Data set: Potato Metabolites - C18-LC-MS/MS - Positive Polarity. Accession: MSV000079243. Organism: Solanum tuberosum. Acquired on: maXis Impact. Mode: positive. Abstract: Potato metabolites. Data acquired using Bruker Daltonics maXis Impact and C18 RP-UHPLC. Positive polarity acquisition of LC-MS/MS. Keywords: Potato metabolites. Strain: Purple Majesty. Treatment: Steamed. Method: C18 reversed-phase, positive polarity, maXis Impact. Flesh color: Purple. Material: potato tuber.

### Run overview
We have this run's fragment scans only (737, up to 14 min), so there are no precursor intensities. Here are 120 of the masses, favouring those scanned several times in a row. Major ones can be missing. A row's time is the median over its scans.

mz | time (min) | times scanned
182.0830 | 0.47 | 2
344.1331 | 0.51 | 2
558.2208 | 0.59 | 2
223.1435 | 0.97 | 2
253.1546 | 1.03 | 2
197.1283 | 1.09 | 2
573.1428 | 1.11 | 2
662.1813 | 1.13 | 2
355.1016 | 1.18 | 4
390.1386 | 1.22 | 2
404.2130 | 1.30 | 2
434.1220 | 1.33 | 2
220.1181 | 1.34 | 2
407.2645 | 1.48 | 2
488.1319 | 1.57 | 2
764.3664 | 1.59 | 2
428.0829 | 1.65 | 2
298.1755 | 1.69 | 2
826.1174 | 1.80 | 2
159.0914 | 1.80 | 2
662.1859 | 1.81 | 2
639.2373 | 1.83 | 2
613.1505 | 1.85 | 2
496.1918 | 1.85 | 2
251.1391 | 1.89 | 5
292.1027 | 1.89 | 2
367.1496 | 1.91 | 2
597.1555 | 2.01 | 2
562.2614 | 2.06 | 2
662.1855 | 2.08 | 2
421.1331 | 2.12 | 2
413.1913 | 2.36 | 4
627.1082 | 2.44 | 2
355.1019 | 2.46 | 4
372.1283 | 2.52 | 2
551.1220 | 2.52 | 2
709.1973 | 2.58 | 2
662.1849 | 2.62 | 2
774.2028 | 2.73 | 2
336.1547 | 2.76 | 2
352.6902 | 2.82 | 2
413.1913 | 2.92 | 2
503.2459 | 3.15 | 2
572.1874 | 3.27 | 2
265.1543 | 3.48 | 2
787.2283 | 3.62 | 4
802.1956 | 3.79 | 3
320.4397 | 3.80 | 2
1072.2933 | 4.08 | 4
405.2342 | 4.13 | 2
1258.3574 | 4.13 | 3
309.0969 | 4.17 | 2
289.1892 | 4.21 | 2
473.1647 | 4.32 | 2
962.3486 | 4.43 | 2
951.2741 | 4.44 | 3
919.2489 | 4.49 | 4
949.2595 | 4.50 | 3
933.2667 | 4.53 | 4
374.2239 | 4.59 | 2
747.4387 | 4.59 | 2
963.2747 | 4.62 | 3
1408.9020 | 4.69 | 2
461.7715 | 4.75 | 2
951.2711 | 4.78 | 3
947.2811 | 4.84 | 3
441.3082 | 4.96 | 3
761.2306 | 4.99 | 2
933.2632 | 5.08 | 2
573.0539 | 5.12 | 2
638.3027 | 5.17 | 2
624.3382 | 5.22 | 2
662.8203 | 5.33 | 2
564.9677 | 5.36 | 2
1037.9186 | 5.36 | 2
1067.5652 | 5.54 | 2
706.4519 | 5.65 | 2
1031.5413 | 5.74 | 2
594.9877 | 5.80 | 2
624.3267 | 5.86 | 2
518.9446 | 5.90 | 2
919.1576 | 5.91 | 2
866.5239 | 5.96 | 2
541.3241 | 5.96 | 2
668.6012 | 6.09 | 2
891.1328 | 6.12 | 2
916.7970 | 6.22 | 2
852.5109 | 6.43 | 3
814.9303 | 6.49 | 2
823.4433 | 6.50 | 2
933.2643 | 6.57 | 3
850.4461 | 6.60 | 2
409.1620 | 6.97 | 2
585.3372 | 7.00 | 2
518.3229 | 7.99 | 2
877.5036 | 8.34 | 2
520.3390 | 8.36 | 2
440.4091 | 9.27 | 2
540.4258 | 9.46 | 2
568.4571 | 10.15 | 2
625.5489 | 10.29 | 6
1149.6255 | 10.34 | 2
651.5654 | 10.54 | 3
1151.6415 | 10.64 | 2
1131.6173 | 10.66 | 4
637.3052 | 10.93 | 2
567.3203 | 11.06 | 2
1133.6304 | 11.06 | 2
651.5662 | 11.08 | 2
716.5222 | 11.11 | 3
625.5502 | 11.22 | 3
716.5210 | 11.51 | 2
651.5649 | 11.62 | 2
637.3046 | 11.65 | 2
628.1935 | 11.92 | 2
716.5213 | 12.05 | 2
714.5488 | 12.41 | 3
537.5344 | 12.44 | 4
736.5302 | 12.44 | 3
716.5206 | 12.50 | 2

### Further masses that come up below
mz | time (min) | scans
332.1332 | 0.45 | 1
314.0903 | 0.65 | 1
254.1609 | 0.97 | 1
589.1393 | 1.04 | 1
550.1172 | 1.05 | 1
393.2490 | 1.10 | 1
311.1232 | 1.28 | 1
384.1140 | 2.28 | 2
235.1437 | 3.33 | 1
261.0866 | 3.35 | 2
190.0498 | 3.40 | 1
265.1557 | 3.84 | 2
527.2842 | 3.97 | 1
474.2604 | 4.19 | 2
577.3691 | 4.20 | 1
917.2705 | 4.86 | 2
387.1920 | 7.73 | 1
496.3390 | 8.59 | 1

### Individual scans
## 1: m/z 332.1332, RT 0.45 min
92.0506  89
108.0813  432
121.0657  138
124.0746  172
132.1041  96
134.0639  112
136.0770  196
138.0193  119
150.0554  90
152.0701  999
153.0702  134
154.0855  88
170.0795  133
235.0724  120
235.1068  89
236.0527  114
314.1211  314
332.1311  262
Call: Tentatively Pyridoxine + O-Hex, Cc1ncc(COC2OC(CO)C(O)C(O)C2O)c(CO)c1O or a related isomer (C14H21NO8, [M+H]+). A better scan would help confirm this. (p = 0.51).
Chance of each structure for C14H21NO8 [M+H]+: Pyridoxine + O-Hex, Cc1ncc(COC2OC(CO)C(O)C(O)C2O)c(CO)c1O: 0.12 | Cc1ncc(COCC2OC(O)C(O)C(O)C2O)c(CO)c1O: 0.07 | Cc1ncc(COC2(CO)OC(CO)C(O)C2O)c(CO)c1O: 0.03 | not listed: 0.78
Peaks: 332.1311 = C14H22NO8+ (precursor) | 154.0855 = C8H12NO2+ | 153.0702 = C12H9+ | 152.0701 = C8H10NO2+ | 150.0554 = C8H8NO2+ | 138.0193 = C6H4NO3+ | 124.0746 = C7H10NO+ | 108.0813 = C7H10N+

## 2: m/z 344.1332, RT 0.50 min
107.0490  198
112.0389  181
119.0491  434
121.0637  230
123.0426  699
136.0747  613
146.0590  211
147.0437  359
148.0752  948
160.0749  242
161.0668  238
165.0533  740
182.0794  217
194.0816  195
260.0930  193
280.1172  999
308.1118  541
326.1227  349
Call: [M+H]+ of C15H21NO8; probably N-Fructosyl tyrosine, O=C(O)C(Cc1ccc(O)cc1)NCC1(O)OC(CO)C(O)C1O or a near isomer. (p = 0.80). Likely class: Carboxylic acids and derivatives.
Chance of each structure for C15H21NO8 [M+H]+: N-(1-deoxy-fructopyranos-1-yl)-tyrosine betaine, O=C(O)C(Cc1ccc(O)cc1)NCC1(O)OCC(O)C(O)C1O: 0.16 | N-Fructosyl tyrosine, O=C(O)C(Cc1ccc(O)cc1)NCC1(O)OC(CO)C(O)C1O: 0.16 | O=C(O)C(Cc1ccc(O)cc1)NCC(=O)C(O)C(O)C(O)CO: 0.04 | not listed: 0.64
Peaks: 326.1227 = C15H20NO7+ loss of H2O | 308.1118 = C15H18NO6+ loss of 2 H2O | 280.1172 = C14H18NO5+ loss of CH2O2 + H2O | 194.0816 = C10H12NO3+ | 160.0749 = C10H10NO+ | 148.0752 = C9H10NO+ | 147.0437 = C9H7O2+ | 146.0590 = C9H8NO+ | 136.0747 = C8H10NO+ | 121.0637 = C8H9O+ | 119.0491 = C8H7O+ | 112.0389 = C5H6NO2+ | 107.0490 = C7H7O+

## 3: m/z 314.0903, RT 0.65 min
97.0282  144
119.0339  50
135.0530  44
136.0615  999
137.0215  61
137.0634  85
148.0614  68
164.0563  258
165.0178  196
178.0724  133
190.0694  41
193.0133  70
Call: Tentatively 5'-Deoxy-5'-(methylsulfinyl)adenosine, C[S+]([O-])CC1OC(n2cnc3c(N)ncnc32)C(O)C1O or a related isomer (C11H15N5O4S, [M+H]+). A better scan would help confirm this. (p = 0.67).
Chance of each structure for C11H15N5O4S [M+H]+: 5'-Deoxy-5'-(methylsulfinyl)adenosine, C[S+]([O-])CC1OC(n2cnc3c(N)ncnc32)C(O)C1O: 0.45 | not listed: 0.55
Peaks: 178.0724 = C7H8N5O+ | 165.0178 = C8H5O4+ | 164.0563 = C6H6N5O+ | 148.0614 = C6H6N5+ | 136.0615 = C5H6N5+ | 119.0339 = C4H7O4+ | 97.0282 = C5H5O2+

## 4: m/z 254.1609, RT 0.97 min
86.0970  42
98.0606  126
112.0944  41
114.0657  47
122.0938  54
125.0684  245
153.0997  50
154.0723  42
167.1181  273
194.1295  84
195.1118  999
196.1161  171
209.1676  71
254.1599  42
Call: Tentatively Verpacamide A, NC(N)=NCCCC1NC(=O)C2CCCN2C1=O or a related isomer (C11H19N5O2, [M+H]+). (p = 0.64). Likely class: Carboxylic acids and derivatives.
Peaks: 254.1599 = C11H20N5O2+ (precursor) | 195.1118 = C10H15N2O2+ loss of CH5N3 | 194.1295 = C10H16N3O+ loss of CH4N2O | 167.1181 = C9H15N2O+ loss of C2H5N3O | 154.0723 = C5H8N5O+ | 114.0657 = C4H8N3O+ | 98.0606 = C5H8NO+ | 86.0970 = C5H12N+

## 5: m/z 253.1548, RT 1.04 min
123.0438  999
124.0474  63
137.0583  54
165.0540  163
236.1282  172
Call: [M+H]+ of C13H20N2O3, probably N-(4-aminobutyl)-3-(3,4-dihydroxyphenyl)propanimidic acid, NCCCCNC(=O)CCc1ccc(O)c(O)c1. (p = 0.73). Likely class: Phenols.
Chance of each structure for C13H20N2O3 [M+H]+: N-(4-aminobutyl)-3-(3,4-dihydroxyphenyl)propanimidic acid, NCCCCNC(=O)CCc1ccc(O)c(O)c1: 0.73 | not listed: 0.27
Peaks: 236.1282 = C13H18NO3+ loss of NH3 | 165.0540 = C9H9O3+ (*C(=O)CCc1ccc(O)c(O)c1) | 123.0438 = C7H7O2+ (*Cc1ccc(O)c(O)c1)

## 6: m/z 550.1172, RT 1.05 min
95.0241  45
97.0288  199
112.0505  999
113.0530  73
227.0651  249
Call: Tentatively Nc1ccn(C2OC(COP(=O)(O)OC3C(O)C(CO)OC3n3ccc(=O)[nH]c3=O)C(O)C2O)c(=O)n1 or a related isomer (C18H24N5O13P, [M+H]+). (p = 0.52). Likely class: Pyrimidine nucleotides.
Peaks: 227.0651 = C9H11N2O5+ | 112.0505 = C4H6N3O+ | 97.0288 = C5H5O2+ | 95.0241 = C4H3N2O+

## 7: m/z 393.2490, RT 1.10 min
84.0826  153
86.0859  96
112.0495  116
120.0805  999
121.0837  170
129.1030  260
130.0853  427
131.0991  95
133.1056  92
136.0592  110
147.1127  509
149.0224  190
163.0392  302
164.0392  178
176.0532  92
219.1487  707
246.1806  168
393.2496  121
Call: Tentatively phenylalanylvalyllysine, CC(C)C(NC(=O)C(N)Cc1ccccc1)C(=O)NC(CCCCN)C(=O)O or a related isomer (C20H32N4O4, [M+H]+). (p = 0.60). Likely class: Polypeptides.
Peaks: 393.2496 = C20H33N4O4+ (precursor) | 246.1806 = C11H24N3O3+ | 219.1487 = C13H19N2O+ | 163.0392 = C9H7O3+ | 149.0224 = C8H5O3+ | 147.1127 = C6H15N2O2+ | 130.0853 = C6H12NO2+ | 129.1030 = C6H13N2O+ | 120.0805 = C8H10N+ | 112.0495 = C4H6N3O+

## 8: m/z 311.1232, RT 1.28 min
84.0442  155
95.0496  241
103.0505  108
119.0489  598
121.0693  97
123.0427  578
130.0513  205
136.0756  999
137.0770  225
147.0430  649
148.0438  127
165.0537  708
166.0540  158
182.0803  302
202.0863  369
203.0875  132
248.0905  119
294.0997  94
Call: [M+H]+ of C14H18N2O6: Glutamyltyrosine, NC(CCC(=O)NC(Cc1ccc(O)cc1)C(=O)O)C(=O)O, or an isomer much like it. (p = 0.93). Likely class: Carboxylic acids and derivatives.
Chance of each structure for C14H18N2O6 [M+H]+: Glutamyltyrosine, NC(CCC(=O)NC(Cc1ccc(O)cc1)C(=O)O)C(=O)O: 0.45 | not listed: 0.55
Peaks: 248.0905 = C13H14NO4+ loss of CH5NO2 | 202.0863 = C12H12NO2+ | 182.0803 = C9H12NO3+ | 165.0537 = C9H9O3+ | 147.0430 = C9H7O2+ | 136.0756 = C8H10NO+ | 119.0489 = C8H7O+ | 103.0505 = C3H7N2O2+ | 95.0496 = C6H7O+ | 84.0442 = C4H6NO+

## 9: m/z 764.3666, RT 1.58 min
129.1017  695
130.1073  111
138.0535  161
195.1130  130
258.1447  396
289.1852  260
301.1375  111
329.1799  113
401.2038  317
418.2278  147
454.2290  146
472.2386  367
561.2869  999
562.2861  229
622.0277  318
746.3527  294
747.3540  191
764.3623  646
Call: Tentatively CC(=O)NC1C(O)OC(CO)C(O)C1OC(C)C(=O)NC(C)C(=O)NC(CCC(=O)NC(CCCCN)C(=O)NC(C)C(=O)NC(C)C(=O)O)C(=O)O or a related isomer (C31H53N7O15, [M+H]+). (p = 0.53). Likely class: Polypeptides.
Chance of each structure for C31H53N7O15 [M+H]+: CC(=O)NC1C(O)OC(CO)C(O)C1OC(C)C(=O)NC(C)C(=O)NC(CCC(=O)NC(CCCCN)C(=O)NC(C)C(=O)NC(C)C(=O)O)C(=O)O: 0.42 | not listed: 0.58
Peaks: 764.3623 = C31H54N7O15+ (precursor) | 746.3527 = C31H52N7O14+ loss of H2O | 562.2861 = C26H44NO12+ | 561.2869 = C23H41N6O10+ | 401.2038 = C17H29N4O7+ | 195.1130 = C10H15N2O2+ | 138.0535 = C5H6N4O+• | 129.1017 = C6H13N2O+

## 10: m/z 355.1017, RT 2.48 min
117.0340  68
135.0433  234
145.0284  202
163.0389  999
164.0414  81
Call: Neutral formula C16H18O9 ([M+H]+); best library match Chlorogenic Acid, SMILES OC(=O)C1(O)CC(O)C(O)C(OC(=O)C=Cc2ccc(O)c(O)c2)C1. Alternative with the same formula: Cryptochlorogenic acid (O=C(C=Cc1ccc(O)c(O)c1)OC1C(O)CC(O)(C(=O)O)CC1O). (Organic oxygen compounds > Organooxygen compounds).
Peaks: 163.0389 = C9H7O3+ | 145.0284 = C9H5O2+ | 135.0433 = C8H7O2+ | 117.0340 = C8H5O+

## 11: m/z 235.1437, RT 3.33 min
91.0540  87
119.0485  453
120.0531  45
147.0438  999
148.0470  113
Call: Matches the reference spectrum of Coumaroyl putrescin. Formula C13H18N2O2, ion [M+H]+, structure NCCCCNC(=O)C=Cc1ccc(O)cc1. (Phenylpropanoids and polyketides > Cinnamic acids and derivatives).
Peaks: 147.0438 = C9H7O2+ coumaroyl acylium | 119.0485 = C8H7O+ (*C=Cc1ccc(O)cc1) | 91.0540 = C7H7+ benzyl/tropylium

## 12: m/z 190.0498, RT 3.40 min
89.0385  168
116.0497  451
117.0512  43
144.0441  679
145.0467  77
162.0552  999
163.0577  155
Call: [M+H]+ of C10H7NO3. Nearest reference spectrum Kynurenic acid, O=C(O)c1cc(O)c2ccccc2n1; the fit is partial, so an isomer is as likely. Could also be 1-oxo-1,2-dihydroisoquinoline-3-carboxylic acid (O=C(O)c1cc2ccccc2c(=O)[nH]1). Compound class: Organoheterocyclic compounds > Quinolines and derivatives.
Peaks: 162.0552 = C9H8NO2+ loss of CO | 144.0441 = C9H6NO+ loss of CH2O2 | 116.0497 = C8H6N+ loss of C2H2O3 | 89.0385 = C7H5+

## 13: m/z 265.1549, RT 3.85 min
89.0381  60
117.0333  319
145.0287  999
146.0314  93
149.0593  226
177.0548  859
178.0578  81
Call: Feruloylputrescine, C14H20N2O3, [M+H]+, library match (level 2). SMILES COc1cc(C=CC(=O)NCCCCN)ccc1O No standard was run, so an isomer is possible. (Phenylpropanoids and polyketides / Cinnamic acids and derivatives).
Peaks: 177.0548 = C10H9O3+ feruloyl acylium | 149.0593 = C9H9O2+ (*C=Cc1ccc(O)c(OC)c1) | 145.0287 = C9H5O2+ | 117.0333 = C8H5O+ | 89.0381 = C7H5+

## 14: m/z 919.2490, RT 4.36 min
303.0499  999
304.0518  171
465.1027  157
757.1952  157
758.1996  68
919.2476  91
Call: Tentatively Delphinidin-3-coumaroyl rutinoside-5-glucoside, CC1OC(OCC2OC(Oc3cc4c(OC5OC(CO)C(O)C(O)C5O)cc(O)cc4[o+]c3-c3cc(O)c(O)c(O)c3)C(O)C(O)C2O)C(O)C(O)C1OC(=O)C=Cc1ccc(O)cc1 or a related isomer (C42H47O23, [M]+). (p = 0.54). Likely class: Flavonoids.
Peaks: 919.2476 = C42H47O23+ (precursor) | 757.1952 = C36H37O18+ | 465.1027 = C21H21O12+ | 303.0499 = C15H11O7+

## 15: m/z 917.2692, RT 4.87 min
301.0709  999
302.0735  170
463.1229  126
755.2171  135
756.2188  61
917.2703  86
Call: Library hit: COc1cc(-c2[o+]c3cccc(OC4OC(CO)C(O)C(O)C4O)c3cc2OC2OC(COC3OC(C)C(OC(=O)C=Cc4ccc(O)cc4)C(O)C3O)C(O)C(O)C2O)cc(O)c1O; C43H49O22; [M]+. A positional isomer or stereoisomer could give the same spectrum.
Peaks: 917.2703 = C43H49O22+ (precursor) | 755.2171 = C37H39O17+ | 463.1229 = C22H23O11+ | 301.0709 = C16H13O6+

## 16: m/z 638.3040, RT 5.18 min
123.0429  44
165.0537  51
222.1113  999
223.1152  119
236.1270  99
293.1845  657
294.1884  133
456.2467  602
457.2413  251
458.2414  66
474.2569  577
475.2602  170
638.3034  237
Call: [M+H]+ of C34H43N3O9; best candidate, uncertain: O=C(CCc1ccc(O)c(O)c1)NCCCCN(CCCNC(=O)CCc1ccc(O)c(O)c1)C(=O)CCc1ccc(O)c(O)c1. (p = 0.52). Likely class: Phenols.
Chance of each structure for C34H43N3O9 [M+H]+: O=C(CCc1ccc(O)c(O)c1)NCCCCN(CCCNC(=O)CCc1ccc(O)c(O)c1)C(=O)CCc1ccc(O)c(O)c1: 0.52 | O=C(CCc1ccc(O)c(O)c1)NCCCNCCCCN(C(=O)CCc1ccc(O)c(O)c1)C(=O)CCc1ccc(O)c(O)c1 (in silico): 0.03 | not listed: 0.45
Peaks: 638.3034 = C34H44N3O9+ (precursor) | 458.2414 = C28H32N3O3+ | 293.1845 = C16H25N2O3+ | 236.1270 = C13H18NO3+ | 222.1113 = C12H16NO3+ | 165.0537 = C9H9O3+

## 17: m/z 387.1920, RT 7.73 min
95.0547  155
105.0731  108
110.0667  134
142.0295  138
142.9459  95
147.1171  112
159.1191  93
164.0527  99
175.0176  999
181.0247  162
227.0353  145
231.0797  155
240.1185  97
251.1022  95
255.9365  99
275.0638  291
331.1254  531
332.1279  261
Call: Tentatively COc1cc(C(=O)N(CCCC(=O)O)C(=O)C(C)C(C)C)c2ccccc2n1 or a related isomer (C21H26N2O5, [M+H]+).

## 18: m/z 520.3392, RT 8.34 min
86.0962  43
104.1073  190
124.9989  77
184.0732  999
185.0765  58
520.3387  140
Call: [M+H]+ of LPC 18:2, C26H50NO7P (rule-based lipid annotation).
Peaks: 520.3387 = C26H51NO7P+ (precursor) | 184.0732 = C5H15NO4P+ | 124.9989 = C2H6O4P+ | 104.1073 = C5H14NO+ | 86.0962 = C5H12N+

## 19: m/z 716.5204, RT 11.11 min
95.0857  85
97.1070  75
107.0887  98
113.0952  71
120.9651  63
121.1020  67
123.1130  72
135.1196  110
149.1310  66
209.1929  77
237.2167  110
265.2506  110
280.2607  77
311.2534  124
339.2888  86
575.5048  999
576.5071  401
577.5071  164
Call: phosphatidylethanolamine; PE 34:2; C39H74NO8P; [M+H]+. Sum composition; the individual chains are not resolved.
Peaks: 575.5048 = C37H67O4+ | 339.2888 = C21H39O3+ | 121.1020 = C9H13+ | 113.0952 = C7H13O+ | 95.0857 = C7H11+

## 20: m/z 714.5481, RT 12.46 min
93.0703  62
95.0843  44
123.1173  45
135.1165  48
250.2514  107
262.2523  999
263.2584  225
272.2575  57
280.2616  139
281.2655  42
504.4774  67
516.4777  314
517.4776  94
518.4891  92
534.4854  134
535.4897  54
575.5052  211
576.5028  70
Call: Tentatively the lipid HexCer 34:2;O3 (C40H75NO9, [M+H]+). (p = 0.52).
Peaks: 575.5052 = C37H67O4+ | 534.4854 = C34H64NO3+ | 517.4776 = C38H61+ | 516.4777 = C34H62NO2+ | 504.4774 = C33H62NO2+ | 280.2616 = C18H34NO+ | 272.2575 = C16H34NO2+ | 262.2523 = C18H32N+ | 250.2514 = C17H32N+ | 135.1165 = C10H15+ | 123.1173 = C9H15+ | 93.0703 = C7H9+

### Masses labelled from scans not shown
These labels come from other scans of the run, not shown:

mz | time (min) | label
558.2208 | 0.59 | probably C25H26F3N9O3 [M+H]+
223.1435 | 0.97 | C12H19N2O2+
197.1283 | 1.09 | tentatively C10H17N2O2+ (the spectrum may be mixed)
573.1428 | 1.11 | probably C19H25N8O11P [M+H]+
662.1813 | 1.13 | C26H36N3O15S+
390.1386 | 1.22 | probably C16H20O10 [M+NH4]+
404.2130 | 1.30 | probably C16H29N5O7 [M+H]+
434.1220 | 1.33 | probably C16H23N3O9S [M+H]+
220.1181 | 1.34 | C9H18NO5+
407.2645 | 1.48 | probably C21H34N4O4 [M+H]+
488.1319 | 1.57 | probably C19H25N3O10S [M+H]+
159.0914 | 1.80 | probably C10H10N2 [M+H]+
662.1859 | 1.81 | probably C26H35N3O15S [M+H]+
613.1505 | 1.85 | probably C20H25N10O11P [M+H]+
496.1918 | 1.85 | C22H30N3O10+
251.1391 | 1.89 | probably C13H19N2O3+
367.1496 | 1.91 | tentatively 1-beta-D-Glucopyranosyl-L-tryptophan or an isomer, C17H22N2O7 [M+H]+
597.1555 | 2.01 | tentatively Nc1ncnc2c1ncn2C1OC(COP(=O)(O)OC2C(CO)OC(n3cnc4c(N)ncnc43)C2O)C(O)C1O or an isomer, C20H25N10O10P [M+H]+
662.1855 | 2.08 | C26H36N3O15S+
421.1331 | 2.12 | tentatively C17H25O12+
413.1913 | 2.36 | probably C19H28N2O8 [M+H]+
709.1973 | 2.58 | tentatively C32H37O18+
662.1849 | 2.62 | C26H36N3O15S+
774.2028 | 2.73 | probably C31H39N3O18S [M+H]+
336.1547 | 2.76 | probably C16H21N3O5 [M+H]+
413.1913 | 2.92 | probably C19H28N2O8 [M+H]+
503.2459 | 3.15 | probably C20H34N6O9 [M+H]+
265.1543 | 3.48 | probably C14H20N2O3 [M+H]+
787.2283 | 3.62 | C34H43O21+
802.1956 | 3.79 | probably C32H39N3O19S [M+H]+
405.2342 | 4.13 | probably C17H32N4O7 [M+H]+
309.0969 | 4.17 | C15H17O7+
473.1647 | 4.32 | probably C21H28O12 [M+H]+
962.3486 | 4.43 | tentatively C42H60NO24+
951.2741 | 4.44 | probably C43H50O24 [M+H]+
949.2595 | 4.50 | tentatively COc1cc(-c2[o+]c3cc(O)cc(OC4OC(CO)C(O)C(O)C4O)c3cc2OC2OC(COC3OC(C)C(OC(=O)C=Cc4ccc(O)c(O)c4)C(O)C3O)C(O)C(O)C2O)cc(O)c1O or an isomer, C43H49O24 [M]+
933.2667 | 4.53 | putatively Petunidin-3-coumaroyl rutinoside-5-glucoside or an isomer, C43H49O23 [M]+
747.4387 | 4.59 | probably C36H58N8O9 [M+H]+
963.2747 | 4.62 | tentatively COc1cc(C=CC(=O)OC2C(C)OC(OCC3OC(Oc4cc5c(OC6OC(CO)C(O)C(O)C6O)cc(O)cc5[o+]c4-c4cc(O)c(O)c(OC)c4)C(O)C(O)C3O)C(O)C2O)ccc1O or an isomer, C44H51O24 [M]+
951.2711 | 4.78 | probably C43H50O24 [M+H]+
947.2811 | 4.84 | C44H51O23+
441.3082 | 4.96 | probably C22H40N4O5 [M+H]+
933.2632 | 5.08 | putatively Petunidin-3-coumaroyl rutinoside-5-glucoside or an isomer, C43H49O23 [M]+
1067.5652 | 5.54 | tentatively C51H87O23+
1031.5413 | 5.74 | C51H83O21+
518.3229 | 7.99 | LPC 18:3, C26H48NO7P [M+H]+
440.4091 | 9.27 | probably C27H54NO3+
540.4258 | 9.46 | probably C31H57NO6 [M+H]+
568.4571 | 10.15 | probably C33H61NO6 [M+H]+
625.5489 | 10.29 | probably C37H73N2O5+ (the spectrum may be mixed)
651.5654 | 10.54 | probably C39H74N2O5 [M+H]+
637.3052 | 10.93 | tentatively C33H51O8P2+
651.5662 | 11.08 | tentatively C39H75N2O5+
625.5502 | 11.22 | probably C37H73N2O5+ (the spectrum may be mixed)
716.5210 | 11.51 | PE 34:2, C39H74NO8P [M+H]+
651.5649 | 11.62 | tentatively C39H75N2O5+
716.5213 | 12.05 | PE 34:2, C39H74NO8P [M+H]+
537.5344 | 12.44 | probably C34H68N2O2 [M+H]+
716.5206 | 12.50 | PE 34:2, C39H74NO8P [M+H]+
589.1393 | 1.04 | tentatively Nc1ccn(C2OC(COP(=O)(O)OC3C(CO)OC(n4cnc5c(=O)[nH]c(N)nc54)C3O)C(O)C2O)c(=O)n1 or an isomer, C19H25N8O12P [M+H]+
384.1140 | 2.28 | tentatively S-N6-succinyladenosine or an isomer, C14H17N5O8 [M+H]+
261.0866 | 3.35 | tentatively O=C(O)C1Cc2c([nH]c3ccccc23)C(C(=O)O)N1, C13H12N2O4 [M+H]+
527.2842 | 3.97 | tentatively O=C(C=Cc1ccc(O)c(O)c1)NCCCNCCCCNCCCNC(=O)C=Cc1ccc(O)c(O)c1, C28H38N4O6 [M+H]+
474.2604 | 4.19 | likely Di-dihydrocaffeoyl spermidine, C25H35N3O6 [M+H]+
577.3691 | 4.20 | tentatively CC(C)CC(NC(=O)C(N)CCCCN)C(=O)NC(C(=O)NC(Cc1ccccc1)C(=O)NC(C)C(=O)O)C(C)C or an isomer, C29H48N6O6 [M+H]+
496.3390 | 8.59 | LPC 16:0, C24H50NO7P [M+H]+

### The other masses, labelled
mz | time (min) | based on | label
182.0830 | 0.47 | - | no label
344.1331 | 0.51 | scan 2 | likely N-Fructosyl tyrosine or an isomer, C15H21NO8 [M+H]+
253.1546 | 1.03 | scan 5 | likely N-(4-aminobutyl)-3-(3,4-dihydroxyphenyl)propanimidic acid, C13H20N2O3 [M+H]+
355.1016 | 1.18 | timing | probably [M+H-H2O]+ of the molecule that gives 390.1386 (C16H20O10)
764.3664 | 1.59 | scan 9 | tentatively CC(=O)NC1C(O)OC(CO)C(O)C1OC(C)C(=O)NC(C)C(=O)NC(CCC(=O)NC(CCCCN)C(=O)NC(C)C(=O)NC(C)C(=O)O)C(=O)O or an isomer, C31H53N7O15 [M+H]+
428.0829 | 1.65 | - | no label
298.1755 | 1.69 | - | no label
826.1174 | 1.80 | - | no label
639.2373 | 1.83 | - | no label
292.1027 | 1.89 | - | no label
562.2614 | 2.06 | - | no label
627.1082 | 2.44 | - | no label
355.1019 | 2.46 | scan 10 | putatively Chlorogenic Acid or an isomer, C16H18O9 [M+H]+
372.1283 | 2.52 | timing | probably [M+NH4]+ of the molecule that gives 355.1019 (putatively Chlorogenic Acid or an isomer)
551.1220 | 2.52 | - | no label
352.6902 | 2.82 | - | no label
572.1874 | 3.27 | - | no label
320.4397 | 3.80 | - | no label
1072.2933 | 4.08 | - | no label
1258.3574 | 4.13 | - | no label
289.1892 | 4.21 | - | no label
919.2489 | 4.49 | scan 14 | tentatively Delphinidin-3-coumaroyl rutinoside-5-glucoside or an isomer, C42H47O23 [M]+
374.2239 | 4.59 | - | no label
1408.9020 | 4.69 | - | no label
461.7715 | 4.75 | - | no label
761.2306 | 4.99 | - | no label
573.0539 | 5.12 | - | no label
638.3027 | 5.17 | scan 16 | tentatively O=C(CCc1ccc(O)c(O)c1)NCCCCN(CCCNC(=O)CCc1ccc(O)c(O)c1)C(=O)CCc1ccc(O)c(O)c1, C34H43N3O9 [M+H]+
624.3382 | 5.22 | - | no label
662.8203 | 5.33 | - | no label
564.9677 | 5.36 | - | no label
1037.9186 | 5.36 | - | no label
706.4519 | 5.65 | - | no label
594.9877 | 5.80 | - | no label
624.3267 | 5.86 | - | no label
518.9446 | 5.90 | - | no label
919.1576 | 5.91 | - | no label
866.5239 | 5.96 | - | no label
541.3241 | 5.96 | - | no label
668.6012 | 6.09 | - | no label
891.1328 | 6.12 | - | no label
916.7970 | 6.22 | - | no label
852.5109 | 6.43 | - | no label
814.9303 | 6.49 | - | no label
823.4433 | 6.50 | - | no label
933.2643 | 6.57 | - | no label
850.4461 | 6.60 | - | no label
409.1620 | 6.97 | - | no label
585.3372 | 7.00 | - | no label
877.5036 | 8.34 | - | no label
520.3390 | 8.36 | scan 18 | LPC 18:2, C26H50NO7P [M+H]+
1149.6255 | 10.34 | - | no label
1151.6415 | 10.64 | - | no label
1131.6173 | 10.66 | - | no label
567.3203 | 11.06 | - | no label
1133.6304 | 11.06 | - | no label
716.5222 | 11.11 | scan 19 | PE 34:2, C39H74NO8P [M+H]+
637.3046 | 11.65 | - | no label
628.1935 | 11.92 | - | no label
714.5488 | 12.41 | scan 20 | tentatively HexCer 34:2;O3, C40H75NO9 [M+H]+
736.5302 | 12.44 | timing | probably [M+Na]+ of the molecule that gives 714.5488 (tentatively HexCer 34:2;O3)
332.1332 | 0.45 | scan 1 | tentatively Pyridoxine + O-Hex or an isomer, C14H21NO8 [M+H]+
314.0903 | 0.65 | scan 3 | tentatively 5'-Deoxy-5'-(methylsulfinyl)adenosine or an isomer, C11H15N5O4S [M+H]+
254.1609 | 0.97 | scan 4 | tentatively Verpacamide A or an isomer, C11H19N5O2 [M+H]+
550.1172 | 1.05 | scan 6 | tentatively Nc1ccn(C2OC(COP(=O)(O)OC3C(O)C(CO)OC3n3ccc(=O)[nH]c3=O)C(O)C2O)c(=O)n1 or an isomer, C18H24N5O13P [M+H]+
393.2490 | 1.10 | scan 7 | tentatively phenylalanylvalyllysine or an isomer, C20H32N4O4 [M+H]+
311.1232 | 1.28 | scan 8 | Glutamyltyrosine or an isomer, C14H18N2O6 [M+H]+
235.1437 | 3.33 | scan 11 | putatively Coumaroyl putrescin, C13H18N2O2 [M+H]+
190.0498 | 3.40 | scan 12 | tentatively Kynurenic acid or an isomer, C10H7NO3 [M+H]+
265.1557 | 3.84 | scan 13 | putatively Feruloylputrescine, C14H20N2O3 [M+H]+
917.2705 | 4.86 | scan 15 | putatively COc1cc(-c2[o+]c3cccc(OC4OC(CO)C(O)C(O)C4O)c3cc2OC2OC(COC3OC(C)C(OC(=O)C=Cc4ccc(O)cc4)C(O)C3O)C(O)C(O)C2O)cc(O)c1O or an isomer, C43H49O22 [M]+
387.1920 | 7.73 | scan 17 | tentatively COc1cc(C(=O)N(CCCC(=O)O)C(=O)C(C)C(C)C)c2ccccc2n1 or an isomer, C21H26N2O5 [M+H]+

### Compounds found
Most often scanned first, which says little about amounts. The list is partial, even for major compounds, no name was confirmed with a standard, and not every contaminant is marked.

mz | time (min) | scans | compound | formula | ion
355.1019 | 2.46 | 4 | putatively Chlorogenic Acid or an isomer | C16H18O9 | [M+H]+
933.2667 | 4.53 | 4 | putatively Petunidin-3-coumaroyl rutinoside-5-glucoside or an isomer | C43H49O23 | [M]+
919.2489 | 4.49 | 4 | tentatively Delphinidin-3-coumaroyl rutinoside-5-glucoside or an isomer | C42H47O23 | [M]+
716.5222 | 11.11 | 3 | PE 34:2 | C39H74NO8P | [M+H]+
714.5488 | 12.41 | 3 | tentatively HexCer 34:2;O3 | C40H75NO9 | [M+H]+
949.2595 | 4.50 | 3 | tentatively COc1cc(-c2[o+]c3cc(O)cc(OC4OC(CO)C(O)C(O)C4O)c3cc2OC2OC(COC3OC(C)C(OC(=O)C=Cc4ccc(O)c(O)c4)C(O)C3O)C(O)C(O)C2O)cc(O)c1O or an isomer | C43H49O24 | [M]+
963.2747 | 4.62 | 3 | tentatively COc1cc(C=CC(=O)OC2C(C)OC(OCC3OC(Oc4cc5c(OC6OC(CO)C(O)C(O)C6O)cc(O)cc5[o+]c4-c4cc(O)c(O)c(OC)c4)C(O)C(O)C3O)C(O)C2O)ccc1O or an isomer | C44H51O24 | [M]+
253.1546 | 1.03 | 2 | likely N-(4-aminobutyl)-3-(3,4-dihydroxyphenyl)propanimidic acid | C13H20N2O3 | [M+H]+
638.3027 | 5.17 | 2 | tentatively O=C(CCc1ccc(O)c(O)c1)NCCCCN(CCCNC(=O)CCc1ccc(O)c(O)c1)C(=O)CCc1ccc(O)c(O)c1 | C34H43N3O9 | [M+H]+
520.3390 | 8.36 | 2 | LPC 18:2 | C26H50NO7P | [M+H]+
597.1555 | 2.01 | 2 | tentatively Nc1ncnc2c1ncn2C1OC(COP(=O)(O)OC2C(CO)OC(n3cnc4c(N)ncnc43)C2O)C(O)C1O or an isomer | C20H25N10O10P | [M+H]+
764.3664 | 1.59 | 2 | tentatively CC(=O)NC1C(O)OC(CO)C(O)C1OC(C)C(=O)NC(C)C(=O)NC(CCC(=O)NC(CCCCN)C(=O)NC(C)C(=O)NC(C)C(=O)O)C(=O)O or an isomer | C31H53N7O15 | [M+H]+
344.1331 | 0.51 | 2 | likely N-Fructosyl tyrosine or an isomer | C15H21NO8 | [M+H]+
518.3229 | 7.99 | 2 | LPC 18:3 | C26H48NO7P | [M+H]+
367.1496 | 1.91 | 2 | tentatively 1-beta-D-Glucopyranosyl-L-tryptophan or an isomer | C17H22N2O7 | [M+H]+
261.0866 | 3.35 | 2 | tentatively O=C(O)C1Cc2c([nH]c3ccccc23)C(C(=O)O)N1 | C13H12N2O4 | [M+H]+
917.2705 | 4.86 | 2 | putatively COc1cc(-c2[o+]c3cccc(OC4OC(CO)C(O)C(O)C4O)c3cc2OC2OC(COC3OC(C)C(OC(=O)C=Cc4ccc(O)cc4)C(O)C3O)C(O)C(O)C2O)cc(O)c1O or an isomer | C43H49O22 | [M]+
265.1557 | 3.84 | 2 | putatively Feruloylputrescine | C14H20N2O3 | [M+H]+
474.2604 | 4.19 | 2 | likely Di-dihydrocaffeoyl spermidine | C25H35N3O6 | [M+H]+
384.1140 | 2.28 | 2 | tentatively S-N6-succinyladenosine or an isomer | C14H17N5O8 | [M+H]+
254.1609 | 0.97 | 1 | tentatively Verpacamide A or an isomer | C11H19N5O2 | [M+H]+
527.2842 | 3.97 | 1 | tentatively O=C(C=Cc1ccc(O)c(O)c1)NCCCNCCCCNCCCNC(=O)C=Cc1ccc(O)c(O)c1 | C28H38N4O6 | [M+H]+
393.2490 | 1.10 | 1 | tentatively phenylalanylvalyllysine or an isomer | C20H32N4O4 | [M+H]+
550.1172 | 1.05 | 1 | tentatively Nc1ccn(C2OC(COP(=O)(O)OC3C(O)C(CO)OC3n3ccc(=O)[nH]c3=O)C(O)C2O)c(=O)n1 or an isomer | C18H24N5O13P | [M+H]+
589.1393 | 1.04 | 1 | tentatively Nc1ccn(C2OC(COP(=O)(O)OC3C(CO)OC(n4cnc5c(=O)[nH]c(N)nc54)C3O)C(O)C2O)c(=O)n1 or an isomer | C19H25N8O12P | [M+H]+
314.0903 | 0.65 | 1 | tentatively 5'-Deoxy-5'-(methylsulfinyl)adenosine or an isomer | C11H15N5O4S | [M+H]+
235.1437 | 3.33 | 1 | putatively Coumaroyl putrescin | C13H18N2O2 | [M+H]+
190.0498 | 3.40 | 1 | tentatively Kynurenic acid or an isomer | C10H7NO3 | [M+H]+
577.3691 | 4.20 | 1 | tentatively CC(C)CC(NC(=O)C(N)CCCCN)C(=O)NC(C(=O)NC(Cc1ccccc1)C(=O)NC(C)C(=O)O)C(C)C or an isomer | C29H48N6O6 | [M+H]+
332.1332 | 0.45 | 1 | tentatively Pyridoxine + O-Hex or an isomer | C14H21NO8 | [M+H]+
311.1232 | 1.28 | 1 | Glutamyltyrosine or an isomer | C14H18N2O6 | [M+H]+
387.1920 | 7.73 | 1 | tentatively COc1cc(C(=O)N(CCCC(=O)O)C(=O)C(C)C(C)C)c2ccccc2n1 or an isomer | C21H26N2O5 | [M+H]+
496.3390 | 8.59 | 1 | LPC 16:0 | C24H50NO7P | [M+H]+